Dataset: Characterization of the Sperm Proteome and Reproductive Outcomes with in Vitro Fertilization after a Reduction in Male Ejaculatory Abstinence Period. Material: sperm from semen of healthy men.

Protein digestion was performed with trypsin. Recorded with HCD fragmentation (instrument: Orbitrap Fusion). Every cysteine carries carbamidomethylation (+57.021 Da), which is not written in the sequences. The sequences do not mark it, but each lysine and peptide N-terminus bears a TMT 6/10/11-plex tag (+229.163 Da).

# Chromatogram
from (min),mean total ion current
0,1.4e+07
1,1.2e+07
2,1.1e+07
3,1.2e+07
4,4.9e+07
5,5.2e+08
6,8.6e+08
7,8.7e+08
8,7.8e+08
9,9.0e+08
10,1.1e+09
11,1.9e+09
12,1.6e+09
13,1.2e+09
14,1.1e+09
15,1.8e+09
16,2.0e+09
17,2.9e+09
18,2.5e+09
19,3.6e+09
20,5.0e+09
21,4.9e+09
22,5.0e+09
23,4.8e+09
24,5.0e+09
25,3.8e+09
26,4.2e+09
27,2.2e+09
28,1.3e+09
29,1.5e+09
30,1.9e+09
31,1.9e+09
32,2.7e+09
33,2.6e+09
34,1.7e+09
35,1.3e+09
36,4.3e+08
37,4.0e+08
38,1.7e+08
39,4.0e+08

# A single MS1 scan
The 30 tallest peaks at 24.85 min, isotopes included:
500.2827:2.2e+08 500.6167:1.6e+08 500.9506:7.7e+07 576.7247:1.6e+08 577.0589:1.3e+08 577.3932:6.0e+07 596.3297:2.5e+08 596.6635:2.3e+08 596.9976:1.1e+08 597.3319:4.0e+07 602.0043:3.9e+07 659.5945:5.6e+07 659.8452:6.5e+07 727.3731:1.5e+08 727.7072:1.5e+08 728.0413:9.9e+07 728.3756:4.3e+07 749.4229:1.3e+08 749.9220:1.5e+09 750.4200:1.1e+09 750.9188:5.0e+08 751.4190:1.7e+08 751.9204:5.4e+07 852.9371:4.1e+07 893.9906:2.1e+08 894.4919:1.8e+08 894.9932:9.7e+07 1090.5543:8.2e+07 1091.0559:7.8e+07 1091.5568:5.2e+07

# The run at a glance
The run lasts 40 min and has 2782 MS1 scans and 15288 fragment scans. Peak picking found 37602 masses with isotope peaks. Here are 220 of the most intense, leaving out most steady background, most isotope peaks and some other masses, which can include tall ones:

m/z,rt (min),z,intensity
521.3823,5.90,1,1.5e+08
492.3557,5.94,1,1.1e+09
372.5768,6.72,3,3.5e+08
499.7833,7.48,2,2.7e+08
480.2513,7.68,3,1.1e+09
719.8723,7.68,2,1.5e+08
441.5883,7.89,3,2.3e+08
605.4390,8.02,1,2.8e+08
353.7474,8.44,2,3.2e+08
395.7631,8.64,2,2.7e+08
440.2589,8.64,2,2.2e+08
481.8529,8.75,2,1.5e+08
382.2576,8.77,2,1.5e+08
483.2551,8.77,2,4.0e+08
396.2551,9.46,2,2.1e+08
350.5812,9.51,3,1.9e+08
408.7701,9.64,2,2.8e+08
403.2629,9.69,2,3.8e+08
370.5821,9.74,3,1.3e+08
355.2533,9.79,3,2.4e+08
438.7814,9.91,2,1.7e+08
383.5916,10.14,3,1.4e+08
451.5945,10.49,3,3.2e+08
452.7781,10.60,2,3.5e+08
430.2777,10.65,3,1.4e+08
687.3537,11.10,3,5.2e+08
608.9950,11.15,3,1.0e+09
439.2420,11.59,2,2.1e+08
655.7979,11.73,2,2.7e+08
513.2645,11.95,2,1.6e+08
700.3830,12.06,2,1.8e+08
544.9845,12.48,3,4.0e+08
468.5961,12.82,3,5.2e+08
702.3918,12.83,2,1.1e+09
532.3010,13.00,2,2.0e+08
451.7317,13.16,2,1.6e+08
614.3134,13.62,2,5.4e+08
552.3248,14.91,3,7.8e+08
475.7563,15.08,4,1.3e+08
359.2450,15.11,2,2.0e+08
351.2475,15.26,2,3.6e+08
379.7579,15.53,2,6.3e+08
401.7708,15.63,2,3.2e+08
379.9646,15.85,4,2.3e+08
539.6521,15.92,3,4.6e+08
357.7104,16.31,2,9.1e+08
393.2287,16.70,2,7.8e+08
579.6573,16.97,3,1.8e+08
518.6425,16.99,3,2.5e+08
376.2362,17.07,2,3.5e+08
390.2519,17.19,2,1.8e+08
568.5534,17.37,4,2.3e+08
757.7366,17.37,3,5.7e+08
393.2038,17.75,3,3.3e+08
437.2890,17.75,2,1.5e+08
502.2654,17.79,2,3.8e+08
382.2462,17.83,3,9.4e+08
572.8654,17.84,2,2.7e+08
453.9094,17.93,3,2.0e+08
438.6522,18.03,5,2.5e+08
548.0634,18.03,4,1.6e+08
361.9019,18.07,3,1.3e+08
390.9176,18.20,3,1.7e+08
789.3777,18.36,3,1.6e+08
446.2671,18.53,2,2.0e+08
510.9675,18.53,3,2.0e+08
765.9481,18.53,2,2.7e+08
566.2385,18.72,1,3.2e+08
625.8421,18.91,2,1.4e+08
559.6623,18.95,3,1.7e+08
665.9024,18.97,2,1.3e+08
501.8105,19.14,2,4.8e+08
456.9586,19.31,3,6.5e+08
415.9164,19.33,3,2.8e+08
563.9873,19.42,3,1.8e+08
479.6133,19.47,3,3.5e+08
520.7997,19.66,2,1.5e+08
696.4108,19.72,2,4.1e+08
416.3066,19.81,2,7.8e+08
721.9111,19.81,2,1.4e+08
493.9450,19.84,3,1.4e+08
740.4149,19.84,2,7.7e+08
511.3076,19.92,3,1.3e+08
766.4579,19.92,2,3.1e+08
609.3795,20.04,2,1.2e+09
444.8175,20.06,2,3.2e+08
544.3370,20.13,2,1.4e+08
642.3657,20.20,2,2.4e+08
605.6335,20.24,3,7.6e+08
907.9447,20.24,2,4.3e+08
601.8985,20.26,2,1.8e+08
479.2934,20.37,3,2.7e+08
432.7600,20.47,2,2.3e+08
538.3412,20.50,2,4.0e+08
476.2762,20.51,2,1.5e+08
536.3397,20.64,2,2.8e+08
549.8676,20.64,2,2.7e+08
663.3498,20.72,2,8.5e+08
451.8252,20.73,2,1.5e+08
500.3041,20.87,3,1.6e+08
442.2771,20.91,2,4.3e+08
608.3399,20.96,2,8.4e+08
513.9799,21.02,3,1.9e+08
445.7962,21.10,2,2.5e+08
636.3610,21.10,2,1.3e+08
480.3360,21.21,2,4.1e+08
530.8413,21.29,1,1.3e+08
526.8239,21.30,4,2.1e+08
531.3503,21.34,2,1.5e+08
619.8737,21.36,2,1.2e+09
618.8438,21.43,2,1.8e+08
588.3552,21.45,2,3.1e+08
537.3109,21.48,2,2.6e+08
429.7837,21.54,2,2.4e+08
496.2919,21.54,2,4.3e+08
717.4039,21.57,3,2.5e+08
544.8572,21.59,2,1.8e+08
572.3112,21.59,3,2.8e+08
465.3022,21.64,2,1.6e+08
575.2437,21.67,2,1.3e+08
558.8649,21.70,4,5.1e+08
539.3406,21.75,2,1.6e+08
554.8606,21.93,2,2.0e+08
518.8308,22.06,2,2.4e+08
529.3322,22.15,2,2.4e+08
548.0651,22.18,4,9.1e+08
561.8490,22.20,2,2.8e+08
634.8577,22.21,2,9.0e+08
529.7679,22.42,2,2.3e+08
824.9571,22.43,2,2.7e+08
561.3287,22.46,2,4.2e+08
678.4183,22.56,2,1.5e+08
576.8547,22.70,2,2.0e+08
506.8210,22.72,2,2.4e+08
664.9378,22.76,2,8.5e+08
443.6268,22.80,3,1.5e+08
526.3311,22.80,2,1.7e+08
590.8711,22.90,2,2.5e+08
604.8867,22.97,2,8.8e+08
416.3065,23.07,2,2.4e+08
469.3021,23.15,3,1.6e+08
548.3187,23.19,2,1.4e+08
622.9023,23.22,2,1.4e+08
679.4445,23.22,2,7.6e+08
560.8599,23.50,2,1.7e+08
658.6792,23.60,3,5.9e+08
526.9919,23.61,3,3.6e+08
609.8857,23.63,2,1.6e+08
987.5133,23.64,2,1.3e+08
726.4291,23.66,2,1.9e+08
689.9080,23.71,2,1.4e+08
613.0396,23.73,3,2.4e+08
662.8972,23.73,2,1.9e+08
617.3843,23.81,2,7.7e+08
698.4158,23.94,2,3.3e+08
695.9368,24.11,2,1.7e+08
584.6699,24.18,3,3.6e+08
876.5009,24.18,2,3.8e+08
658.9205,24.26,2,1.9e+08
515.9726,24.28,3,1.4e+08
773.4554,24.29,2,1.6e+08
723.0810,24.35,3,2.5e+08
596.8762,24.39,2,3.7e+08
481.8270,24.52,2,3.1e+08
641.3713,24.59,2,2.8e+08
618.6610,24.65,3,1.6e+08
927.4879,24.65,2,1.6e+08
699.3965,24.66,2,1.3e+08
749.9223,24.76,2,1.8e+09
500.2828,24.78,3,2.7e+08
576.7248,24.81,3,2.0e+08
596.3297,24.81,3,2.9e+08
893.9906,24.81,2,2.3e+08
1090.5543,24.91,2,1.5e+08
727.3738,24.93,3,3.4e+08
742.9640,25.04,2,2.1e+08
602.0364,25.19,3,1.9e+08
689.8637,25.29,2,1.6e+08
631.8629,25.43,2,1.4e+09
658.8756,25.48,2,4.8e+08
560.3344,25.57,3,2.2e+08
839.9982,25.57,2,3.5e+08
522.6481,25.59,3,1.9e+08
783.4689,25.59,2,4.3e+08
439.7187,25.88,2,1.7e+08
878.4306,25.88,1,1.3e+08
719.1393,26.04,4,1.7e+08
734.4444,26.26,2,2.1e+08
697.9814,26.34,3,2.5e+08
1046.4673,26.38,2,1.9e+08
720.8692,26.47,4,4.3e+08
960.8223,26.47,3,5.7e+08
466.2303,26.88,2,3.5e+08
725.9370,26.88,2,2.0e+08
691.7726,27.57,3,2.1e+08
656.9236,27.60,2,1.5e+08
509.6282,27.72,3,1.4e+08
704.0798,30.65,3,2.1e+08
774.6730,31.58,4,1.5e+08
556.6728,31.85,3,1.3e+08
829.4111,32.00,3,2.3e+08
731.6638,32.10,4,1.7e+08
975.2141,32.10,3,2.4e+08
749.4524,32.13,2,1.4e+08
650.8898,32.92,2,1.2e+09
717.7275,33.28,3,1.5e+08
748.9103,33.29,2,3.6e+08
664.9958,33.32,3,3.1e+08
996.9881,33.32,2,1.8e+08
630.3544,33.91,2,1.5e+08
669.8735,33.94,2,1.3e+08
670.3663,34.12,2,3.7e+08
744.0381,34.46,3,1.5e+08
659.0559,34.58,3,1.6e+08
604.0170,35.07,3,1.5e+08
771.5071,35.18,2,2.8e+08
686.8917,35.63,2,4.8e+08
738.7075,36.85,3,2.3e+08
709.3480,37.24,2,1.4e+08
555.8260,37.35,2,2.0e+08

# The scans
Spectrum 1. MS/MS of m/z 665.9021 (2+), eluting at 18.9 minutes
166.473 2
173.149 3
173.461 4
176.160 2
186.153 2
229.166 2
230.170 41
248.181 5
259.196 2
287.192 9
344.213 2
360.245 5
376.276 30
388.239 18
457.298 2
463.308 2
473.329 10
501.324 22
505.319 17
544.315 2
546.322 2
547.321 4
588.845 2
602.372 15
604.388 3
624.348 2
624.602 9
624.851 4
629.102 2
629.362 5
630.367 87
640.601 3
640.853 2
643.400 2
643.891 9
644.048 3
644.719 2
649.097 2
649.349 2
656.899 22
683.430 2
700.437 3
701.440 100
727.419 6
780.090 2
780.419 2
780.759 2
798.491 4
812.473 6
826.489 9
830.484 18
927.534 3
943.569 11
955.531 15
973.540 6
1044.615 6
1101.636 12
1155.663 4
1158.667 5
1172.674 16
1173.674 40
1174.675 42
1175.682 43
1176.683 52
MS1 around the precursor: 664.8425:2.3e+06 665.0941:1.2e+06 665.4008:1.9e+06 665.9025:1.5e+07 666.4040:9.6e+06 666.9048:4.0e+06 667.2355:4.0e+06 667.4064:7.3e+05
Interpretation: GTLEPVEK
Certainty: almost certain, 99%
Protein: Heat shock-related 70 kDa protein 2 (HSPA2, P54652) (or a close relative)
Assignments: 230.170 cleaved tag; 259.196 a1; 287.192 b1; 360.245 a2; 376.276 y1; 388.239 b2; 473.329 a3; 501.324 b3; 505.319 y2; 602.372 a4; 604.388 y3; 630.367 b4; 656.899 parent-18^2; 683.430 y4-18; 701.440 y4; 727.419 b5; 798.491 a6; 812.473 y5-18; 826.489 b6; 830.484 y5; 927.534 a7; 943.569 y6; 955.531 b7; 1044.615 y7

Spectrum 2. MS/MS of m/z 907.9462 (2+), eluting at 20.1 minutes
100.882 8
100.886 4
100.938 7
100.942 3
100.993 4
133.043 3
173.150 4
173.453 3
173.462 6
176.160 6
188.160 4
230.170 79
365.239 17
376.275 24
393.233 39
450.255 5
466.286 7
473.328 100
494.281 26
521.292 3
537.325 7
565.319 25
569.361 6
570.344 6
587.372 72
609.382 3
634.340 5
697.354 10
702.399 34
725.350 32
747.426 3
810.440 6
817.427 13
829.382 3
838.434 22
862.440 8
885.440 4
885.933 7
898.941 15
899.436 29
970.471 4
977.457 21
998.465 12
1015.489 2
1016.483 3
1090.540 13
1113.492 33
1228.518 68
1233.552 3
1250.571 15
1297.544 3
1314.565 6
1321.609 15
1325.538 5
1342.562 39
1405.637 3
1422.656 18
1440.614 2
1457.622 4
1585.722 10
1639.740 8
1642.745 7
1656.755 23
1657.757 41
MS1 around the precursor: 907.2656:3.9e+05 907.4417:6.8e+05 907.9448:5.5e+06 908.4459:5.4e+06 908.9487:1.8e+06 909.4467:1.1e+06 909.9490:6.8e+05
Interpretation: YTACLCDDNPK
Certainty: almost certain, 99%
Protein: Prolactin-inducible protein (PIP, P12273)
Assignments: 133.043 immonium C(cam); 230.170 cleaved tag; 365.239 a1; 376.275 y1; 393.233 b1; 466.286 a2; 473.328 y2; 494.281 b2; 537.325 a3; 565.319 b3; 569.361 y3-18; 570.344 y3-17; 587.372 y3; 697.354 a4; 702.399 y4; 725.350 b4; 810.440 a5; 817.427 y5; 838.434 b5; 898.941 parent-18^2; 899.436 parent-17^2; 970.471 a6; 977.457 y6; 998.465 b6; 1090.540 y7; 1113.492 b7; 1228.518 b8; 1233.552 y8-17; 1250.571 y8; 1314.565 a9; 1321.609 y9; 1325.538 b9-17; 1342.562 b9; 1405.637 y10-17; 1422.656 y10

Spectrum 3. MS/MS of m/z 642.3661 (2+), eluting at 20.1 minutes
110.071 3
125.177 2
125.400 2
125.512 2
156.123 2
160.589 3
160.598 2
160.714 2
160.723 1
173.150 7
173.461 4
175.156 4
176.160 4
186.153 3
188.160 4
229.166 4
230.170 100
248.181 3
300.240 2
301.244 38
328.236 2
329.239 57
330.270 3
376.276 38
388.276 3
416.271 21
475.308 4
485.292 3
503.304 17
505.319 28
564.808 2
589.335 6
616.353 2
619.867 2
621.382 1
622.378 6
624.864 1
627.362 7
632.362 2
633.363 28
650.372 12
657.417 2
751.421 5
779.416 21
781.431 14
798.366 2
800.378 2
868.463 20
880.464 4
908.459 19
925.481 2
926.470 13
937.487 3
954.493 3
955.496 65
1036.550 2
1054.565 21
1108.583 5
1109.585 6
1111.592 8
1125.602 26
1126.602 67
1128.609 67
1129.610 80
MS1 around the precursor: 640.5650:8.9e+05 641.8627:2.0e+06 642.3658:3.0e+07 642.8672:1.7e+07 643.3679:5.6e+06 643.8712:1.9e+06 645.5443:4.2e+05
Interpretation: VSSFEEK
Certainty: almost certain, 99%
Protein: Malate dehydrogenase, mitochondrial (MDH2, P40926)
Assignments: 230.170 cleaved tag; 301.244 a1; 329.239 b1; 376.276 y1; 388.276 a2; 416.271 b2; 475.308 a3; 485.292 b3-18; 503.304 b3; 505.319 y2; 616.353 y3-18; 622.378 a4; 632.362 b4-18; 633.363 parent-18^2; 650.372 b4; 751.421 a5; 779.416 b5; 781.431 y4; 868.463 y5; 880.464 a6; 908.459 b6; 937.487 y6-18; 955.496 y6

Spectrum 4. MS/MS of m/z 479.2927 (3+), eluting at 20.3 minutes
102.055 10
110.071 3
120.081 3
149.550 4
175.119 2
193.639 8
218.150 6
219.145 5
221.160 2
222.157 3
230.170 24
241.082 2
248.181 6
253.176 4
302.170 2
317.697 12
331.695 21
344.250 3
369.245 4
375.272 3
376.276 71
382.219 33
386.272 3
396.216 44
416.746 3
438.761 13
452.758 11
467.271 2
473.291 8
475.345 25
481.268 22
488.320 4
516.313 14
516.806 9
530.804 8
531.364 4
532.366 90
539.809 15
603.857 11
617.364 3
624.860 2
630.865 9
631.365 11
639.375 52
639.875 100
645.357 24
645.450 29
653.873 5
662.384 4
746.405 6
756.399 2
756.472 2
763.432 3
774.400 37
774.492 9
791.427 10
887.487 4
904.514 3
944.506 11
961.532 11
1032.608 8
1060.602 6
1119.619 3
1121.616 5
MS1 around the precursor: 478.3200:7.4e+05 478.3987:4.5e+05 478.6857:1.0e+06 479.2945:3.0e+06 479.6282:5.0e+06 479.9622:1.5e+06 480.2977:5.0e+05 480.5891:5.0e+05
Interpretation: RFEELGVK
Certainty: almost certain, 99%
Protein: Lactoylglutathione lyase (GLO1, Q04760)
Assignments: 102.055 immonium E; 120.081 immonium F; 193.639 b1^2; 230.170 cleaved tag; 331.695 b3^2; 376.276 y1; 386.272 b1; 396.216 b4^2; 452.758 b5^2; 473.291 parent-18^3; 475.345 y2; 481.268 b6^2; 516.313 b2-17; 530.804 b7^2; 532.366 y3; 645.357 b3-17; 645.450 y4; 662.384 b3; 763.432 a4; 774.400 b4-17; 774.492 y5; 791.427 b4; 887.487 b5-17; 904.514 b5; 944.506 b6-17; 961.532 b6; 1032.608 a7; 1060.602 b7

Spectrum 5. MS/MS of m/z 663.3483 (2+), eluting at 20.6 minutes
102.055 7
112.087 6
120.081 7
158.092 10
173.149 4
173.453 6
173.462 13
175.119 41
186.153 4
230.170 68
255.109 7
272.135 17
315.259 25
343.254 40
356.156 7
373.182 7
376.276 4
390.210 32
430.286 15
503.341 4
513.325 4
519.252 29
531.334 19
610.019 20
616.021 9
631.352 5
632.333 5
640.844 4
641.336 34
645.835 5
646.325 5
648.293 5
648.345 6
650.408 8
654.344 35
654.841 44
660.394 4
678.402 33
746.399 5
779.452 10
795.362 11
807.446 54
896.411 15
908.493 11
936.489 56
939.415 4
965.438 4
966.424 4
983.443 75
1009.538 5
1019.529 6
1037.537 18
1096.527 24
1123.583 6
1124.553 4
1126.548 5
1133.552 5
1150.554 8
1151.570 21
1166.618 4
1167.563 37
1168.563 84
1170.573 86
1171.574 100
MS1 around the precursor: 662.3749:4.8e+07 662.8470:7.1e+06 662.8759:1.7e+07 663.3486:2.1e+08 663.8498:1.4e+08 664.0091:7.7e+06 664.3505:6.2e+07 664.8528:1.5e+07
Interpretation: LSTFEETNR
Certainty: almost certain, 99%
Protein: Outer dense fiber protein 2 (ODF2, Q5BJF6)
Assignments: 102.055 immonium E; 112.087 immonium R-17; 120.081 immonium F; 158.092 y1-17; 175.119 y1; 230.170 cleaved tag; 272.135 y2-17; 315.259 a1; 343.254 b1; 373.182 y3-17; 390.210 y3; 430.286 b2; 503.341 a3; 513.325 b3-18; 519.252 y4; 531.334 b3; 648.293 y5; 650.408 a4; 654.344 parent-18^2; 654.841 parent-17^2; 660.394 b4-18; 678.402 b4; 779.452 a5; 795.362 y6; 807.446 b5; 896.411 y7; 908.493 a6; 936.489 b6; 965.438 y8-18; 966.424 y8-17; 983.443 y8; 1009.538 a7; 1019.529 b7-18; 1037.537 b7; 1123.583 a8; 1151.570 b8

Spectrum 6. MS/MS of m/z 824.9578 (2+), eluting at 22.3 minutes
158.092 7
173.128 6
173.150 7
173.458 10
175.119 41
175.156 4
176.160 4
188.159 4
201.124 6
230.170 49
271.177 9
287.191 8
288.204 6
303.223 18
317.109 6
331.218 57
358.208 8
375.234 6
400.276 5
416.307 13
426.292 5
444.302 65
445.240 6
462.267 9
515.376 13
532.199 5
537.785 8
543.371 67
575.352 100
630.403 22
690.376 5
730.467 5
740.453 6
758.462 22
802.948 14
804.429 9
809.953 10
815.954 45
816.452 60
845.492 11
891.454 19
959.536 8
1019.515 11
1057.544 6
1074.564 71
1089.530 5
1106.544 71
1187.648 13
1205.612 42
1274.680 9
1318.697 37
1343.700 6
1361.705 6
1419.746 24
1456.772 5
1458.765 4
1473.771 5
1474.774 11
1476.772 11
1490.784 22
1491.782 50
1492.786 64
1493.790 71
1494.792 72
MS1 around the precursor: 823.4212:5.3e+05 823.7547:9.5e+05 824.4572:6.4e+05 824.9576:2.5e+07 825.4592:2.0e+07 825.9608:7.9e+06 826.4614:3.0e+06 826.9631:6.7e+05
Interpretation: TLVSQSNDLSSLR
Certainty: almost certain, 99%
Protein: Sperm acrosome-associated protein 9 (SPACA9, Q96E40)
Assignments: 158.092 y1-17; 173.128 int(LS-28); 175.119 y1; 201.124 int(LS); 230.170 cleaved tag; 271.177 y2-17; 288.204 y2; 303.223 a1; 317.109 int(SND); 331.218 b1; 358.208 y3-17; 375.234 y3; 416.307 a2; 426.292 b2-18; 444.302 b2; 445.240 y4-17; 462.267 y4; 515.376 a3; 543.371 b3; 575.352 y5; 630.403 b4; 690.376 y6; 730.467 a5; 740.453 b5-18; 758.462 b5; 815.954 parent-18^2; 816.452 parent-17^2; 845.492 b6; 891.454 y8; 959.536 b7; 1019.515 y9; 1057.544 b8-17; 1074.564 b8; 1106.544 y10; 1187.648 b9; 1205.612 y11; 1274.680 b10; 1318.697 y12; 1343.700 b11-18; 1361.705 b11

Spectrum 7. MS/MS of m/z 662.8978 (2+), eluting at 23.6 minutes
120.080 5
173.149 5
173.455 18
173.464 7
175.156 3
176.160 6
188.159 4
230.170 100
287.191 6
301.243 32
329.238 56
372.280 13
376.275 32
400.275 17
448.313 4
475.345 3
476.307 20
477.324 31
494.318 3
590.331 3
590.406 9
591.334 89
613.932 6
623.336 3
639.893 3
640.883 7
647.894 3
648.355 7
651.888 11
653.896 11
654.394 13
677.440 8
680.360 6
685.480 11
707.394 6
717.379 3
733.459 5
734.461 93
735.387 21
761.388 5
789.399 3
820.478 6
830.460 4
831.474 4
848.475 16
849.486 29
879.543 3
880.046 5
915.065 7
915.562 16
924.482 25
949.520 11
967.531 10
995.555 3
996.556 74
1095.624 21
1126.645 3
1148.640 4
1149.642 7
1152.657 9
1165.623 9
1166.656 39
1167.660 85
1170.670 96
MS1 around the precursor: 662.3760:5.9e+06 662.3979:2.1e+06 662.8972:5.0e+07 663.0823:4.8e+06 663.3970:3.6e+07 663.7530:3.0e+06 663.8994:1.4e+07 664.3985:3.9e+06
Interpretation: VFDGSITK
Certainty: almost certain, 99%
Protein: Angiotensin-converting enzyme (ACE, P12821)
Assignments: 120.080 immonium F; 230.170 cleaved tag; 301.243 a1; 329.238 b1; 376.275 y1; 448.313 a2; 476.307 b2; 477.324 y2; 590.406 y3; 591.334 b3; 648.355 b4; 653.896 parent-18^2; 654.394 parent-18^2 13C; 677.440 y4; 707.394 a5; 717.379 b5-18; 734.461 y5; 735.387 b5; 820.478 a6; 830.460 b6-18; 831.474 y6-18; 848.475 b6; 849.486 y6; 949.520 b7; 996.556 y7

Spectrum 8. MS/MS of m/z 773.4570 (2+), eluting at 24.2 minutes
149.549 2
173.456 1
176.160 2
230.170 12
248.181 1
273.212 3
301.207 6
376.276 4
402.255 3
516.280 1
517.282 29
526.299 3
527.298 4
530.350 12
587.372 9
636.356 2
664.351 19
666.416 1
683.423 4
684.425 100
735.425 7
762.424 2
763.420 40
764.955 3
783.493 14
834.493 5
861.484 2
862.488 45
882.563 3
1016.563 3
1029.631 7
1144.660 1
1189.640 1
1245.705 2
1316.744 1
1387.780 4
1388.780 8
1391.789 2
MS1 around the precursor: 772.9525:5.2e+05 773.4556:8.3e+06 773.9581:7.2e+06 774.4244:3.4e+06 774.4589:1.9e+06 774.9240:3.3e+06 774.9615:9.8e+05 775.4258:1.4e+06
Interpretation: ATDFVVPGPGK
Certainty: almost certain, 99%
Protein: Isocitrate dehydrogenase [NADP] cytoplasmic (IDH1, O75874)
Assignments: 230.170 cleaved tag; 273.212 a1; 301.207 b1; 376.276 y1; 402.255 b2; 517.282 b3; 530.350 y3; 587.372 y4; 636.356 a4; 664.351 b4; 684.425 y5; 735.425 a5; 763.420 b5; 783.493 y6; 834.493 a6; 862.488 b6; 882.563 y7; 1016.563 b8; 1029.631 y8; 1144.660 y9; 1245.705 y10

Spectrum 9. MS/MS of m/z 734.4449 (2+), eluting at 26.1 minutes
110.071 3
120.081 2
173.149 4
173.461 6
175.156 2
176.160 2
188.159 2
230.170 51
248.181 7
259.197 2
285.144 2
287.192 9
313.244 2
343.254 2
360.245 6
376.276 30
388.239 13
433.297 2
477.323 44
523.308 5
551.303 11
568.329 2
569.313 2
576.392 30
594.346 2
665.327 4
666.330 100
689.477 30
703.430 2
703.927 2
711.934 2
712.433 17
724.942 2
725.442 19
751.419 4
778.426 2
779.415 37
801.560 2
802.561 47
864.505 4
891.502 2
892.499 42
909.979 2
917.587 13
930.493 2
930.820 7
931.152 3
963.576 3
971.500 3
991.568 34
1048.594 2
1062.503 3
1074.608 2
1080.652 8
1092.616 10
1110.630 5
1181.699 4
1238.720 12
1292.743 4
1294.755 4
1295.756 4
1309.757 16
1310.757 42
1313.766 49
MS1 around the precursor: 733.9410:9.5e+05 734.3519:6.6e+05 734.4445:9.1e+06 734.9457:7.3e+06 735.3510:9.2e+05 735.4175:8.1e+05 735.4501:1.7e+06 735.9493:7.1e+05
Interpretation: GTYDILVTK
Certainty: almost certain, 99%
Protein: cAMP-dependent protein kinase type II-alpha regulatory subunit (PRKAR2A, P13861)
Assignments: 230.170 cleaved tag; 259.197 a1; 287.192 b1; 360.245 a2; 376.276 y1; 388.239 b2; 477.323 y2; 523.308 a3; 551.303 b3; 576.392 y3; 666.330 b4; 689.477 y4; 725.442 parent-18^2; 751.419 a5; 779.415 b5; 802.561 y5; 864.505 a6; 892.499 b6; 917.587 y6; 963.576 a7; 991.568 b7; 1074.608 b8-18; 1080.652 y7; 1092.616 b8; 1181.699 y8

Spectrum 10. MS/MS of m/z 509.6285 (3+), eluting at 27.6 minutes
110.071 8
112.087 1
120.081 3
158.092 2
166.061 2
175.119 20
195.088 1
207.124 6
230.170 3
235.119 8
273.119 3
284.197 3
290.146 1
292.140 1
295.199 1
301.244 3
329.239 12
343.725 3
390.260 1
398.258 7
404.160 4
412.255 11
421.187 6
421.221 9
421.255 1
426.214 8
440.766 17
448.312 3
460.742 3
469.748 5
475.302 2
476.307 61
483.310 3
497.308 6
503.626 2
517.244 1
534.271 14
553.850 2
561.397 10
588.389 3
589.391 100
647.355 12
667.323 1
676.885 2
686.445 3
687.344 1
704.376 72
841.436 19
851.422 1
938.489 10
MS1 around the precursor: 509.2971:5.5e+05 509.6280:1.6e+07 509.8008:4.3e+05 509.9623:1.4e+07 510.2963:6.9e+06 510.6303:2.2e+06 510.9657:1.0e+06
Interpretation: VFIPHGLIMDR
Certainty: almost certain, 99%
Protein: Hypoxanthine-guanine phosphoribosyltransferase (HPRT1, P00492)
Assignments: 110.071 immonium H; 112.087 immonium R-17; 120.081 immonium F; 158.092 y1-17; 175.119 y1; 195.088 int(HG); 207.124 int(PH-28); 230.170 cleaved tag; 235.119 int(PH); 273.119 y2-17; 284.197 int(GLI); 290.146 y2; 292.140 int(PHG); 301.244 a1; 329.239 b1; 404.160 y3-17; 412.255 b5^2; 421.187 y3; 421.221 y7^2; 421.255 int(HGLI); 440.766 b6^2; 448.312 a2; 460.742 y8-18^2; 469.748 y8^2; 476.307 b2; 497.308 b7^2; 503.626 parent-18^3; 517.244 y4-17; 534.271 y4; 553.850 b8^2; 561.397 a3; 589.391 b3; 647.355 y5; 676.885 b10^2; 686.445 b4; 687.344 y6-17; 704.376 y6; 841.436 y7; 938.489 y8

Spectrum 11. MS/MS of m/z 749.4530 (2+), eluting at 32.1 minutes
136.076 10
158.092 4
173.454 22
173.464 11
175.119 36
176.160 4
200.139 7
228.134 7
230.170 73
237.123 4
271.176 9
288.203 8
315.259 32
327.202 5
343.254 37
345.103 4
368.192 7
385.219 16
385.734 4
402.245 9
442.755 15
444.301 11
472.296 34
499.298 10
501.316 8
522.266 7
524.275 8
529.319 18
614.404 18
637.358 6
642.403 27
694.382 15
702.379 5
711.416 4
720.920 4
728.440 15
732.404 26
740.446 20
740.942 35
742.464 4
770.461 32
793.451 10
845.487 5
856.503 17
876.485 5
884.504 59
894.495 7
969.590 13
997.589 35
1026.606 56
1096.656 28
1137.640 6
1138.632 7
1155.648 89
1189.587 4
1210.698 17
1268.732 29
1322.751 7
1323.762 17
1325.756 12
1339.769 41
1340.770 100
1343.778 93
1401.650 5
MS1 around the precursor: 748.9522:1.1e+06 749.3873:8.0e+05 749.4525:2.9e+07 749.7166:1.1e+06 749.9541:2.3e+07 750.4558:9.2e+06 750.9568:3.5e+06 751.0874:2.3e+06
Interpretation: IEGLQNLVNLR
Certainty: almost certain, 99%
Protein: Protein phosphatase 1 regulatory subunit 7 (PPP1R7, Q15435)
Assignments: 158.092 y1-17; 175.119 y1; 200.139 int(NL-28); 228.134 int(NL); 230.170 cleaved tag; 271.176 y2-17; 288.203 y2; 315.259 a1; 327.202 int(NLV); 343.254 b1; 385.219 y3-17; 402.245 y3; 444.301 a2; 472.296 b2; 501.316 y4; 529.319 b3; 614.404 y5; 642.403 b4; 711.416 y6-17; 728.440 y6; 740.446 parent-18^2; 740.942 parent-17^2; 742.464 a5; 770.461 b5; 856.503 y7; 884.504 b6; 969.590 y8; 997.589 b7; 1026.606 y9; 1096.656 b8; 1137.640 y10-18; 1138.632 y10-17; 1155.648 y10; 1210.698 b9

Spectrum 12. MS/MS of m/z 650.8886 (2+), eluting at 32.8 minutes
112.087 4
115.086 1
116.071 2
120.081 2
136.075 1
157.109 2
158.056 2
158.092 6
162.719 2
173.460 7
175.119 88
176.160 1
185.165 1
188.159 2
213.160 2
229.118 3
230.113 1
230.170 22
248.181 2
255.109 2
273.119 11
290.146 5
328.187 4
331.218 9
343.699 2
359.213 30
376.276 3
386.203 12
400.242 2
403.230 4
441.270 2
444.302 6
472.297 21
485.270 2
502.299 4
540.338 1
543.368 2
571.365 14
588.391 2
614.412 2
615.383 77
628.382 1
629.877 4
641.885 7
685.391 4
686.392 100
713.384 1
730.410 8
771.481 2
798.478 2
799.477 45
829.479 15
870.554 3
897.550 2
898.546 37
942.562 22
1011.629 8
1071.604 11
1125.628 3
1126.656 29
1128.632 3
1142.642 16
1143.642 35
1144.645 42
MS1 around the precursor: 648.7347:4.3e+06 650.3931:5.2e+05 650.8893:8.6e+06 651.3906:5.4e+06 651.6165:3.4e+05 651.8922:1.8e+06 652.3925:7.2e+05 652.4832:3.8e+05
Interpretation: EIVDLVLDR
Certainty: almost certain, 99%
Protein: Tubulin alpha-3C chain (TUBA3C, P0DPH7) (or a close relative)
Assignments: 112.087 immonium R-17; 157.109 y1-18; 158.092 y1-17; 175.119 y1; 185.165 int(IV-28); 213.160 int(IV); 229.118 int(DL); 230.170 cleaved tag; 273.119 y2-17; 290.146 y2; 328.187 int(IVD); 331.218 a1; 359.213 b1; 386.203 y3-17; 403.230 y3; 441.270 int(IVDL); 444.302 a2; 472.297 b2; 485.270 y4-17; 502.299 y4; 543.368 a3; 571.365 b3; 615.383 y5; 641.885 parent-18^2; 686.392 b4; 713.384 y6-17; 730.410 y6; 771.481 a5; 799.477 b5; 829.479 y7; 870.554 a6; 898.546 b6; 942.562 y8; 1011.629 b7; 1126.656 b8

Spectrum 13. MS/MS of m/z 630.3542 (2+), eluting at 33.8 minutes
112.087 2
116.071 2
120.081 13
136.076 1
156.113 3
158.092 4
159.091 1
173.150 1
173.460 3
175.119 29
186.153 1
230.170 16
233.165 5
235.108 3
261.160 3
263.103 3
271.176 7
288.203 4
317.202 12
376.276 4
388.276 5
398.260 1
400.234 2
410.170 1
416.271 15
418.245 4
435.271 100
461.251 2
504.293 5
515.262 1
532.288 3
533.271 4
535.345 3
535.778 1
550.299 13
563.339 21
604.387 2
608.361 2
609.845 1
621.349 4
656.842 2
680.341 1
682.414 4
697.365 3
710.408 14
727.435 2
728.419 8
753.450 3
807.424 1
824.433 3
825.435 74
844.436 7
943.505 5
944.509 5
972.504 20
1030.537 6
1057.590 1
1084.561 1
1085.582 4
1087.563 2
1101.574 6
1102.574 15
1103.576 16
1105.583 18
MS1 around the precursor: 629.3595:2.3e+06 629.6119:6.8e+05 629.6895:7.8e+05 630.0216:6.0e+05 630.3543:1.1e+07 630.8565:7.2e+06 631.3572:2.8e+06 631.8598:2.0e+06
Interpretation: SVFFN[Deamidated]FIR
Certainty: almost certain, 99%
Protein: A-kinase anchor protein 3 (AKAP3, O75969)
Assignments: 112.087 immonium R-17; 120.081 immonium F; 158.092 y1-17; 175.119 y1; 230.170 cleaved tag; 233.165 int(FI-28); 235.108 int(FN[Deamidated]-28); 261.160 int(FI); 263.103 int(FN[Deamidated]); 271.176 y2-17; 288.203 y2; 317.202 b1; 388.276 a2; 398.260 b2-18; 410.170 int(FFN[Deamidated]); 416.271 b2; 418.245 y3-17; 435.271 y3; 532.288 y4-18; 533.271 y4-17; 535.345 a3; 550.299 y4; 563.339 b3; 621.349 parent-18^2; 680.341 y5-17; 682.414 a4; 697.365 y5; 710.408 b4; 807.424 b5-18; 825.435 b5; 844.436 y6; 943.505 y7; 944.509 a6; 972.504 b6; 1057.590 a7; 1085.582 b7

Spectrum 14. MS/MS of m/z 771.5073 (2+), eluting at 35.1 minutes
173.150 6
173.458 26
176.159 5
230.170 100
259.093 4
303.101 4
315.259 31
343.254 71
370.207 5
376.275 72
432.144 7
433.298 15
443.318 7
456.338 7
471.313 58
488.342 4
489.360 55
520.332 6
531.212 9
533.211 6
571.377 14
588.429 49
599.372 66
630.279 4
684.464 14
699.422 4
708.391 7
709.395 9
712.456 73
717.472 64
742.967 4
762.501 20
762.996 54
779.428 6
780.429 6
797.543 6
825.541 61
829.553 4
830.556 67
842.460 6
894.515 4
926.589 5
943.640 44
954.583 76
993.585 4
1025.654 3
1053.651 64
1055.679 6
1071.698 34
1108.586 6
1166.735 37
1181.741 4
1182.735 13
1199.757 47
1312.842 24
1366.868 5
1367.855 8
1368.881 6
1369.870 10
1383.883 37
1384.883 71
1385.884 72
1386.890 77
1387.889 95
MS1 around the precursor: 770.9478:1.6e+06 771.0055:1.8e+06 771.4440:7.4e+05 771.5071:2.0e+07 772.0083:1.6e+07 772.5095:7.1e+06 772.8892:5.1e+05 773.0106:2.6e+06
Interpretation: LQQLIEVLK
Certainty: almost certain, 99%
Protein: Acrosin (ACR, P10323)
Assignments: 230.170 cleaved tag; 315.259 a1; 343.254 b1; 370.207 int(QQL); 376.275 y1; 443.318 a2; 471.313 b2; 489.360 y2; 571.377 a3; 588.429 y3; 599.372 b3; 684.464 a4; 712.456 b4; 717.472 y4; 762.501 parent-18^2; 762.996 parent-17^2; 797.543 a5; 825.541 b5; 830.556 y5; 926.589 a6; 943.640 y6; 954.583 b6; 1025.654 a7; 1053.651 b7; 1071.698 y7; 1166.735 b8; 1181.741 y8-18; 1182.735 y8-17; 1199.757 y8

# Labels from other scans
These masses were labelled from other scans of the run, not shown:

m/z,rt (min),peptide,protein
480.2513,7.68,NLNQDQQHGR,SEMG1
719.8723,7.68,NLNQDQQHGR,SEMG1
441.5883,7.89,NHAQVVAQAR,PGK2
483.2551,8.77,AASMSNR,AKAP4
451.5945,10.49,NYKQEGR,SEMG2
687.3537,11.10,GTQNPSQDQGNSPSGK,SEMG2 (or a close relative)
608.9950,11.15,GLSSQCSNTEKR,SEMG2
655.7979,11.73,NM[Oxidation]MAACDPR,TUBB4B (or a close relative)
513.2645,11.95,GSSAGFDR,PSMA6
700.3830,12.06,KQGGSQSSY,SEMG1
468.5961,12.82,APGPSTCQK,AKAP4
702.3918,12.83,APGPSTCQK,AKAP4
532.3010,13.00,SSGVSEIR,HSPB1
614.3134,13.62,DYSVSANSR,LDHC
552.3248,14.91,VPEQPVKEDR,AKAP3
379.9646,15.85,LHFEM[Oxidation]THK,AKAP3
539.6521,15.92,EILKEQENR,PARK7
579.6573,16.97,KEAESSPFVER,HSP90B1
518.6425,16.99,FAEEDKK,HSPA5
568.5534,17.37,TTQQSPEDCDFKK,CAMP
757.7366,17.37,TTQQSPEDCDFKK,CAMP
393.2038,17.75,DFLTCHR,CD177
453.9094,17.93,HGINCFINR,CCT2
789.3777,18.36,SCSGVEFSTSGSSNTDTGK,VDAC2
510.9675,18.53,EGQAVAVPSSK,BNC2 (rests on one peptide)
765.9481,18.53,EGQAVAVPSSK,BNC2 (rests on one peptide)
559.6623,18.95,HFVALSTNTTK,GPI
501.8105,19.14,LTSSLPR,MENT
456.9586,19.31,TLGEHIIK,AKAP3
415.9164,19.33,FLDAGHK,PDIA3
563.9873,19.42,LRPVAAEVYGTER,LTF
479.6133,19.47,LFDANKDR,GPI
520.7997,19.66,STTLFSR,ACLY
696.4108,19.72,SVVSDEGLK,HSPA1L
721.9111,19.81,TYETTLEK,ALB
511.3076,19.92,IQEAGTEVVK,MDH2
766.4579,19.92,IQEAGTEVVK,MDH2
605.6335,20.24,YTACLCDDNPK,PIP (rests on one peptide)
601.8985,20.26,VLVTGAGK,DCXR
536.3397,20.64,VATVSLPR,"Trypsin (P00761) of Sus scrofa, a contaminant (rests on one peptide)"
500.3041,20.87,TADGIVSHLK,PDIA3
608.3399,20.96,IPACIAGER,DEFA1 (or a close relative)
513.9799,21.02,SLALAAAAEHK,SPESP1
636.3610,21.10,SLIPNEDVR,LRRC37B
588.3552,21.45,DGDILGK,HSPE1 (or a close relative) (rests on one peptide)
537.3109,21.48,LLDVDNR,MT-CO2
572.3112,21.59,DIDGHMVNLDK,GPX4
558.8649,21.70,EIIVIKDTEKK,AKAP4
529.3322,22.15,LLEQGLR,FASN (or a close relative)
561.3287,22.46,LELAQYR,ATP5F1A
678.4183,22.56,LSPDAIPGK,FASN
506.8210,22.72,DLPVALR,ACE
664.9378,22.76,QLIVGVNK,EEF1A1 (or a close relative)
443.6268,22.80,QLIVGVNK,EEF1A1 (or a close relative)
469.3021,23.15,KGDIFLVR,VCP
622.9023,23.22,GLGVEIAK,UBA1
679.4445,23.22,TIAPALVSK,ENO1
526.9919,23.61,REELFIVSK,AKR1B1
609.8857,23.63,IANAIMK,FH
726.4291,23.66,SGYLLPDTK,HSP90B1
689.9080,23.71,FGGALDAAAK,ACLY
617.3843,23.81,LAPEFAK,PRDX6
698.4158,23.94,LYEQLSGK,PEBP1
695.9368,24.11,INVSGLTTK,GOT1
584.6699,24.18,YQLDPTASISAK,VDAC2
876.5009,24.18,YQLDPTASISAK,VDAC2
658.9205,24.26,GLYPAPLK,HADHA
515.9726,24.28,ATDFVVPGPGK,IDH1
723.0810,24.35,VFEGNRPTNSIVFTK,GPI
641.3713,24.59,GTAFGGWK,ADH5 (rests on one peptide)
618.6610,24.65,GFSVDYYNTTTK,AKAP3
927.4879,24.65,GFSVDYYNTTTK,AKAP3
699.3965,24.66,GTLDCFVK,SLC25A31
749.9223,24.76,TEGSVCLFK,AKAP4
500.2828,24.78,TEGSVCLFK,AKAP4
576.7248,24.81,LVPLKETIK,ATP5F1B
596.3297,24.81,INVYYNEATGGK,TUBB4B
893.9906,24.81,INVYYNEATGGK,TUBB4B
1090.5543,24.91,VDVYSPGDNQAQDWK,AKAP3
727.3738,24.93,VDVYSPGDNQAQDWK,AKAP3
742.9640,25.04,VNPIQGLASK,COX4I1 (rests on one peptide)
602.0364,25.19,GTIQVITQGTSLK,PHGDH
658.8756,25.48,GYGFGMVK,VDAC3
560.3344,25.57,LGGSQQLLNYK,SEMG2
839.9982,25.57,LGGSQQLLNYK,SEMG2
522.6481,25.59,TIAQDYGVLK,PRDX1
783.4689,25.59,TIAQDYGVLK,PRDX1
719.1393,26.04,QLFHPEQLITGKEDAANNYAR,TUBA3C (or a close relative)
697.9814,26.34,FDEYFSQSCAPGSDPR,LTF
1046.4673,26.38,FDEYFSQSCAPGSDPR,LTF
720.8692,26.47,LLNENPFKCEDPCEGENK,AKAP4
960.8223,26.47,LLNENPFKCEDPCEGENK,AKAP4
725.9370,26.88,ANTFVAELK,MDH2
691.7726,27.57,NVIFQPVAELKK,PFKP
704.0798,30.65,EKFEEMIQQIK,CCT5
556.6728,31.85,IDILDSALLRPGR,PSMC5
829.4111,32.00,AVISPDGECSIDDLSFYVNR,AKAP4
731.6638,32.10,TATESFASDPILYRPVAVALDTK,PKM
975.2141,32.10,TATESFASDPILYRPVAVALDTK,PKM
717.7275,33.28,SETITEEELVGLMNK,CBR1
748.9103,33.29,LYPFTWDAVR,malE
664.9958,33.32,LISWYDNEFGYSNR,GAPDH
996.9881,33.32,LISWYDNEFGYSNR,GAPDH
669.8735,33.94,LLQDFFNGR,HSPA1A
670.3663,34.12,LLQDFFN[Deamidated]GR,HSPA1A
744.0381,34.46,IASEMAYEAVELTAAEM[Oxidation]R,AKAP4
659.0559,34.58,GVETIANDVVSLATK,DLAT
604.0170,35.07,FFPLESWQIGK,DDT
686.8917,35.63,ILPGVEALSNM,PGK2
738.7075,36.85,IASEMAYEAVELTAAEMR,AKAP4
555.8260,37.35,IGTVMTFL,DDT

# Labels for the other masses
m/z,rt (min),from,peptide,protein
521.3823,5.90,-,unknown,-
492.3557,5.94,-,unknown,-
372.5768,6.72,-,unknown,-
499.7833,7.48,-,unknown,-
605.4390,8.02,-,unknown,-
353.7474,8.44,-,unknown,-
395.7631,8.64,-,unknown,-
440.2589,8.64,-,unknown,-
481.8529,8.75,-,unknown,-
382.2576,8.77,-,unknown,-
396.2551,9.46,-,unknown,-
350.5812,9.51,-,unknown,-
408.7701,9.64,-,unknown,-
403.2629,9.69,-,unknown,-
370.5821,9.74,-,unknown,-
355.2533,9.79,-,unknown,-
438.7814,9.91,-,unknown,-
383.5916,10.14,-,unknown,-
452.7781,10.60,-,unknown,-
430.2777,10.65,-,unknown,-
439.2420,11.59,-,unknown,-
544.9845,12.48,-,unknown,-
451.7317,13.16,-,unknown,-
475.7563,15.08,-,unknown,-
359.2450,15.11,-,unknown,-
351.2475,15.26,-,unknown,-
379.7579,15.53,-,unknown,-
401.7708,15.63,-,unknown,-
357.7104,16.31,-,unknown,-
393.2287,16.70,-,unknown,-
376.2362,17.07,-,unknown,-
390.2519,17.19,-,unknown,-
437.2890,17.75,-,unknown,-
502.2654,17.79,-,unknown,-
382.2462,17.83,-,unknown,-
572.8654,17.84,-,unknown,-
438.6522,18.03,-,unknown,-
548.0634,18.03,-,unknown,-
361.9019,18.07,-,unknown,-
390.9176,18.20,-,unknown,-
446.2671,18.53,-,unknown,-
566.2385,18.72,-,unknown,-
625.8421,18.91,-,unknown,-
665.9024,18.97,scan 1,GTLEPVEK,HSPA2 (or a close relative)
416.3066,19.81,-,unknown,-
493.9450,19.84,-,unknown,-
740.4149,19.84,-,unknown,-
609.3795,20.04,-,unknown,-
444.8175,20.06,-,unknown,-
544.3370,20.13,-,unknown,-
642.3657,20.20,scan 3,VSSFEEK,MDH2
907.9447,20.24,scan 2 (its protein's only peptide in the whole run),YTACLCDDNPK,PIP (rests on one peptide)
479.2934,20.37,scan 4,RFEELGVK,GLO1
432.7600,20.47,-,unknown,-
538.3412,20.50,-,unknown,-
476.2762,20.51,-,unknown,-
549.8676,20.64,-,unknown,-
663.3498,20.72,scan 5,LSTFEETNR,ODF2
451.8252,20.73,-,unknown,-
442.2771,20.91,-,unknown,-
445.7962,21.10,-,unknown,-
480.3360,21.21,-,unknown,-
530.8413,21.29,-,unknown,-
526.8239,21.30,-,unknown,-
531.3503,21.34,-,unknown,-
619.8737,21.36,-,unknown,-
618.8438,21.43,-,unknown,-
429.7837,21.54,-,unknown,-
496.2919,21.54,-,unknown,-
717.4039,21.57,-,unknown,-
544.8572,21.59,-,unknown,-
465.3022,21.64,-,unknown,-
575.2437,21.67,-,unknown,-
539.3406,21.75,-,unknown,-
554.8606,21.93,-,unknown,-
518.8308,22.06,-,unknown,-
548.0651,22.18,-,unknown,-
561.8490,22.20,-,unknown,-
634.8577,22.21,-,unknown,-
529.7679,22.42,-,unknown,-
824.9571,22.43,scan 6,TLVSQSNDLSSLR,SPACA9
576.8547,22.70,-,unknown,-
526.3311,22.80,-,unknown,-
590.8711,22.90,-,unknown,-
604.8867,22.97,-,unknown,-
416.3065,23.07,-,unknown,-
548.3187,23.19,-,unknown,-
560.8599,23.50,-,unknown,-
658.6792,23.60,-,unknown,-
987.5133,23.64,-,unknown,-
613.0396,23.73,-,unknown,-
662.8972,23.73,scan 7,VFDGSITK,ACE
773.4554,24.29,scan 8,ATDFVVPGPGK,IDH1
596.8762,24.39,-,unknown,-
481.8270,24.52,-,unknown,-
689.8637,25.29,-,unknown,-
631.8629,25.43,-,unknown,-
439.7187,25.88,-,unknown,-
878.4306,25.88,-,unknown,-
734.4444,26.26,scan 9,GTYDILVTK,PRKAR2A
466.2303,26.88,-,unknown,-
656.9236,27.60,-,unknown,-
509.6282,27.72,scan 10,VFIPHGLIMDR,HPRT1
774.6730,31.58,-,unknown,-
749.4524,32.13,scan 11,IEGLQNLVNLR,PPP1R7
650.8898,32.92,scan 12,EIVDLVLDR,TUBA3C (or a close relative)
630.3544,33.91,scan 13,SVFFN[Deamidated]FIR,AKAP3
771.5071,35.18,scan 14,LQQLIEVLK,ACR
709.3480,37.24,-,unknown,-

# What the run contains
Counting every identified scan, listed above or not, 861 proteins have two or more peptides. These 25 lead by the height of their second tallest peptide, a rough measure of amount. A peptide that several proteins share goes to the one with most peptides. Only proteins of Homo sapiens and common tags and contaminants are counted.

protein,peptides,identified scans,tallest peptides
"A-kinase anchor protein 4 (AKAP4, Q5JQC9)",46,204,1.8e+09 1.1e+09 5.7e+08
"A-kinase anchor protein 3 (AKAP3, O75969)",16,66,7.8e+08 6.5e+08 3.4e+08
"Semenogelin-2 (SEMG2, Q02383)",32,76,1.0e+09 5.2e+08 3.5e+08
"ATP synthase F(1) complex subunit alpha, mitochondrial (ATP5F1A, P25705)",9,20,4.3e+08 4.2e+08 2.8e+08
"Aldo-keto reductase family 1 member B1 (AKR1B1, P15121)",3,11,3.6e+08 3.2e+08 3.4e+07
"Malate dehydrogenase, mitochondrial (MDH2, P40926)",5,13,3.4e+08 3.1e+08 2.4e+08
"Tubulin beta-4B chain (TUBB4B, P68371)",13,58,2.9e+08 2.7e+08 1.1e+08
"Semenogelin-1 (SEMG1, P04279)",21,64,1.1e+09 2.6e+08 1.8e+08
"Glucose-6-phosphate isomerase (GPI, P06744)",10,24,3.5e+08 2.5e+08 1.7e+08
"Phosphoglycerate kinase 2 (PGK2, P07205)",10,31,4.8e+08 2.3e+08 2.0e+08
"Angiotensin-converting enzyme (ACE, P12821)",6,14,2.4e+08 1.9e+08 1.3e+07
"Lactotransferrin (LTF, P02788)",23,61,2.5e+08 1.8e+08 1.0e+08
"Endoplasmin (HSP90B1, P14625)",10,20,1.9e+08 1.8e+08 4.3e+07
"Tubulin alpha-3C chain (TUBA3C, P0DPH7) (or a close relative)",9,33,1.2e+09 1.7e+08 8.6e+07
"Peroxiredoxin-1 (PRDX1, Q06830)",4,19,4.3e+08 1.7e+08 3.6e+07
"Non-selective voltage-gated ion channel VDAC2 (VDAC2, P45880)",9,36,3.8e+08 1.6e+08 3.5e+07
"Protein disulfide-isomerase A3 (PDIA3, P30101)",7,16,2.8e+08 1.6e+08 4.4e+07
"Fatty acid synthase (FASN, P49327)",11,22,2.4e+08 1.5e+08 1.3e+08
"Dihydrolipoyllysine-residue acetyltransferase component of pyruvate dehydrogenase complex, mitochondrial (DLAT, P10515)",9,21,1.6e+08 1.5e+08 4.4e+07
"D-dopachrome decarboxylase (DDT, P30046)",2,13,2.0e+08 1.5e+08
"Ubiquitin-ribosomal protein eL40 fusion protein (UBA52, P62987)",4,21,4.2e+08 1.4e+08 2.4e+06
"ATP-citrate synthase (ACLY, P53396)",8,9,1.5e+08 1.4e+08 3.0e+07
"Ubiquitin-like modifier-activating enzyme 1 (UBA1, P22314)",7,9,1.9e+08 1.4e+08 1.1e+07
"Creatine kinase B-type (CKB, P12277)",8,33,1.6e+08 1.3e+08 8.6e+06
"Heat shock 70 kDa protein 1A (HSPA1A, P0DMV8)",5,18,3.7e+08 1.3e+08 8.5e+06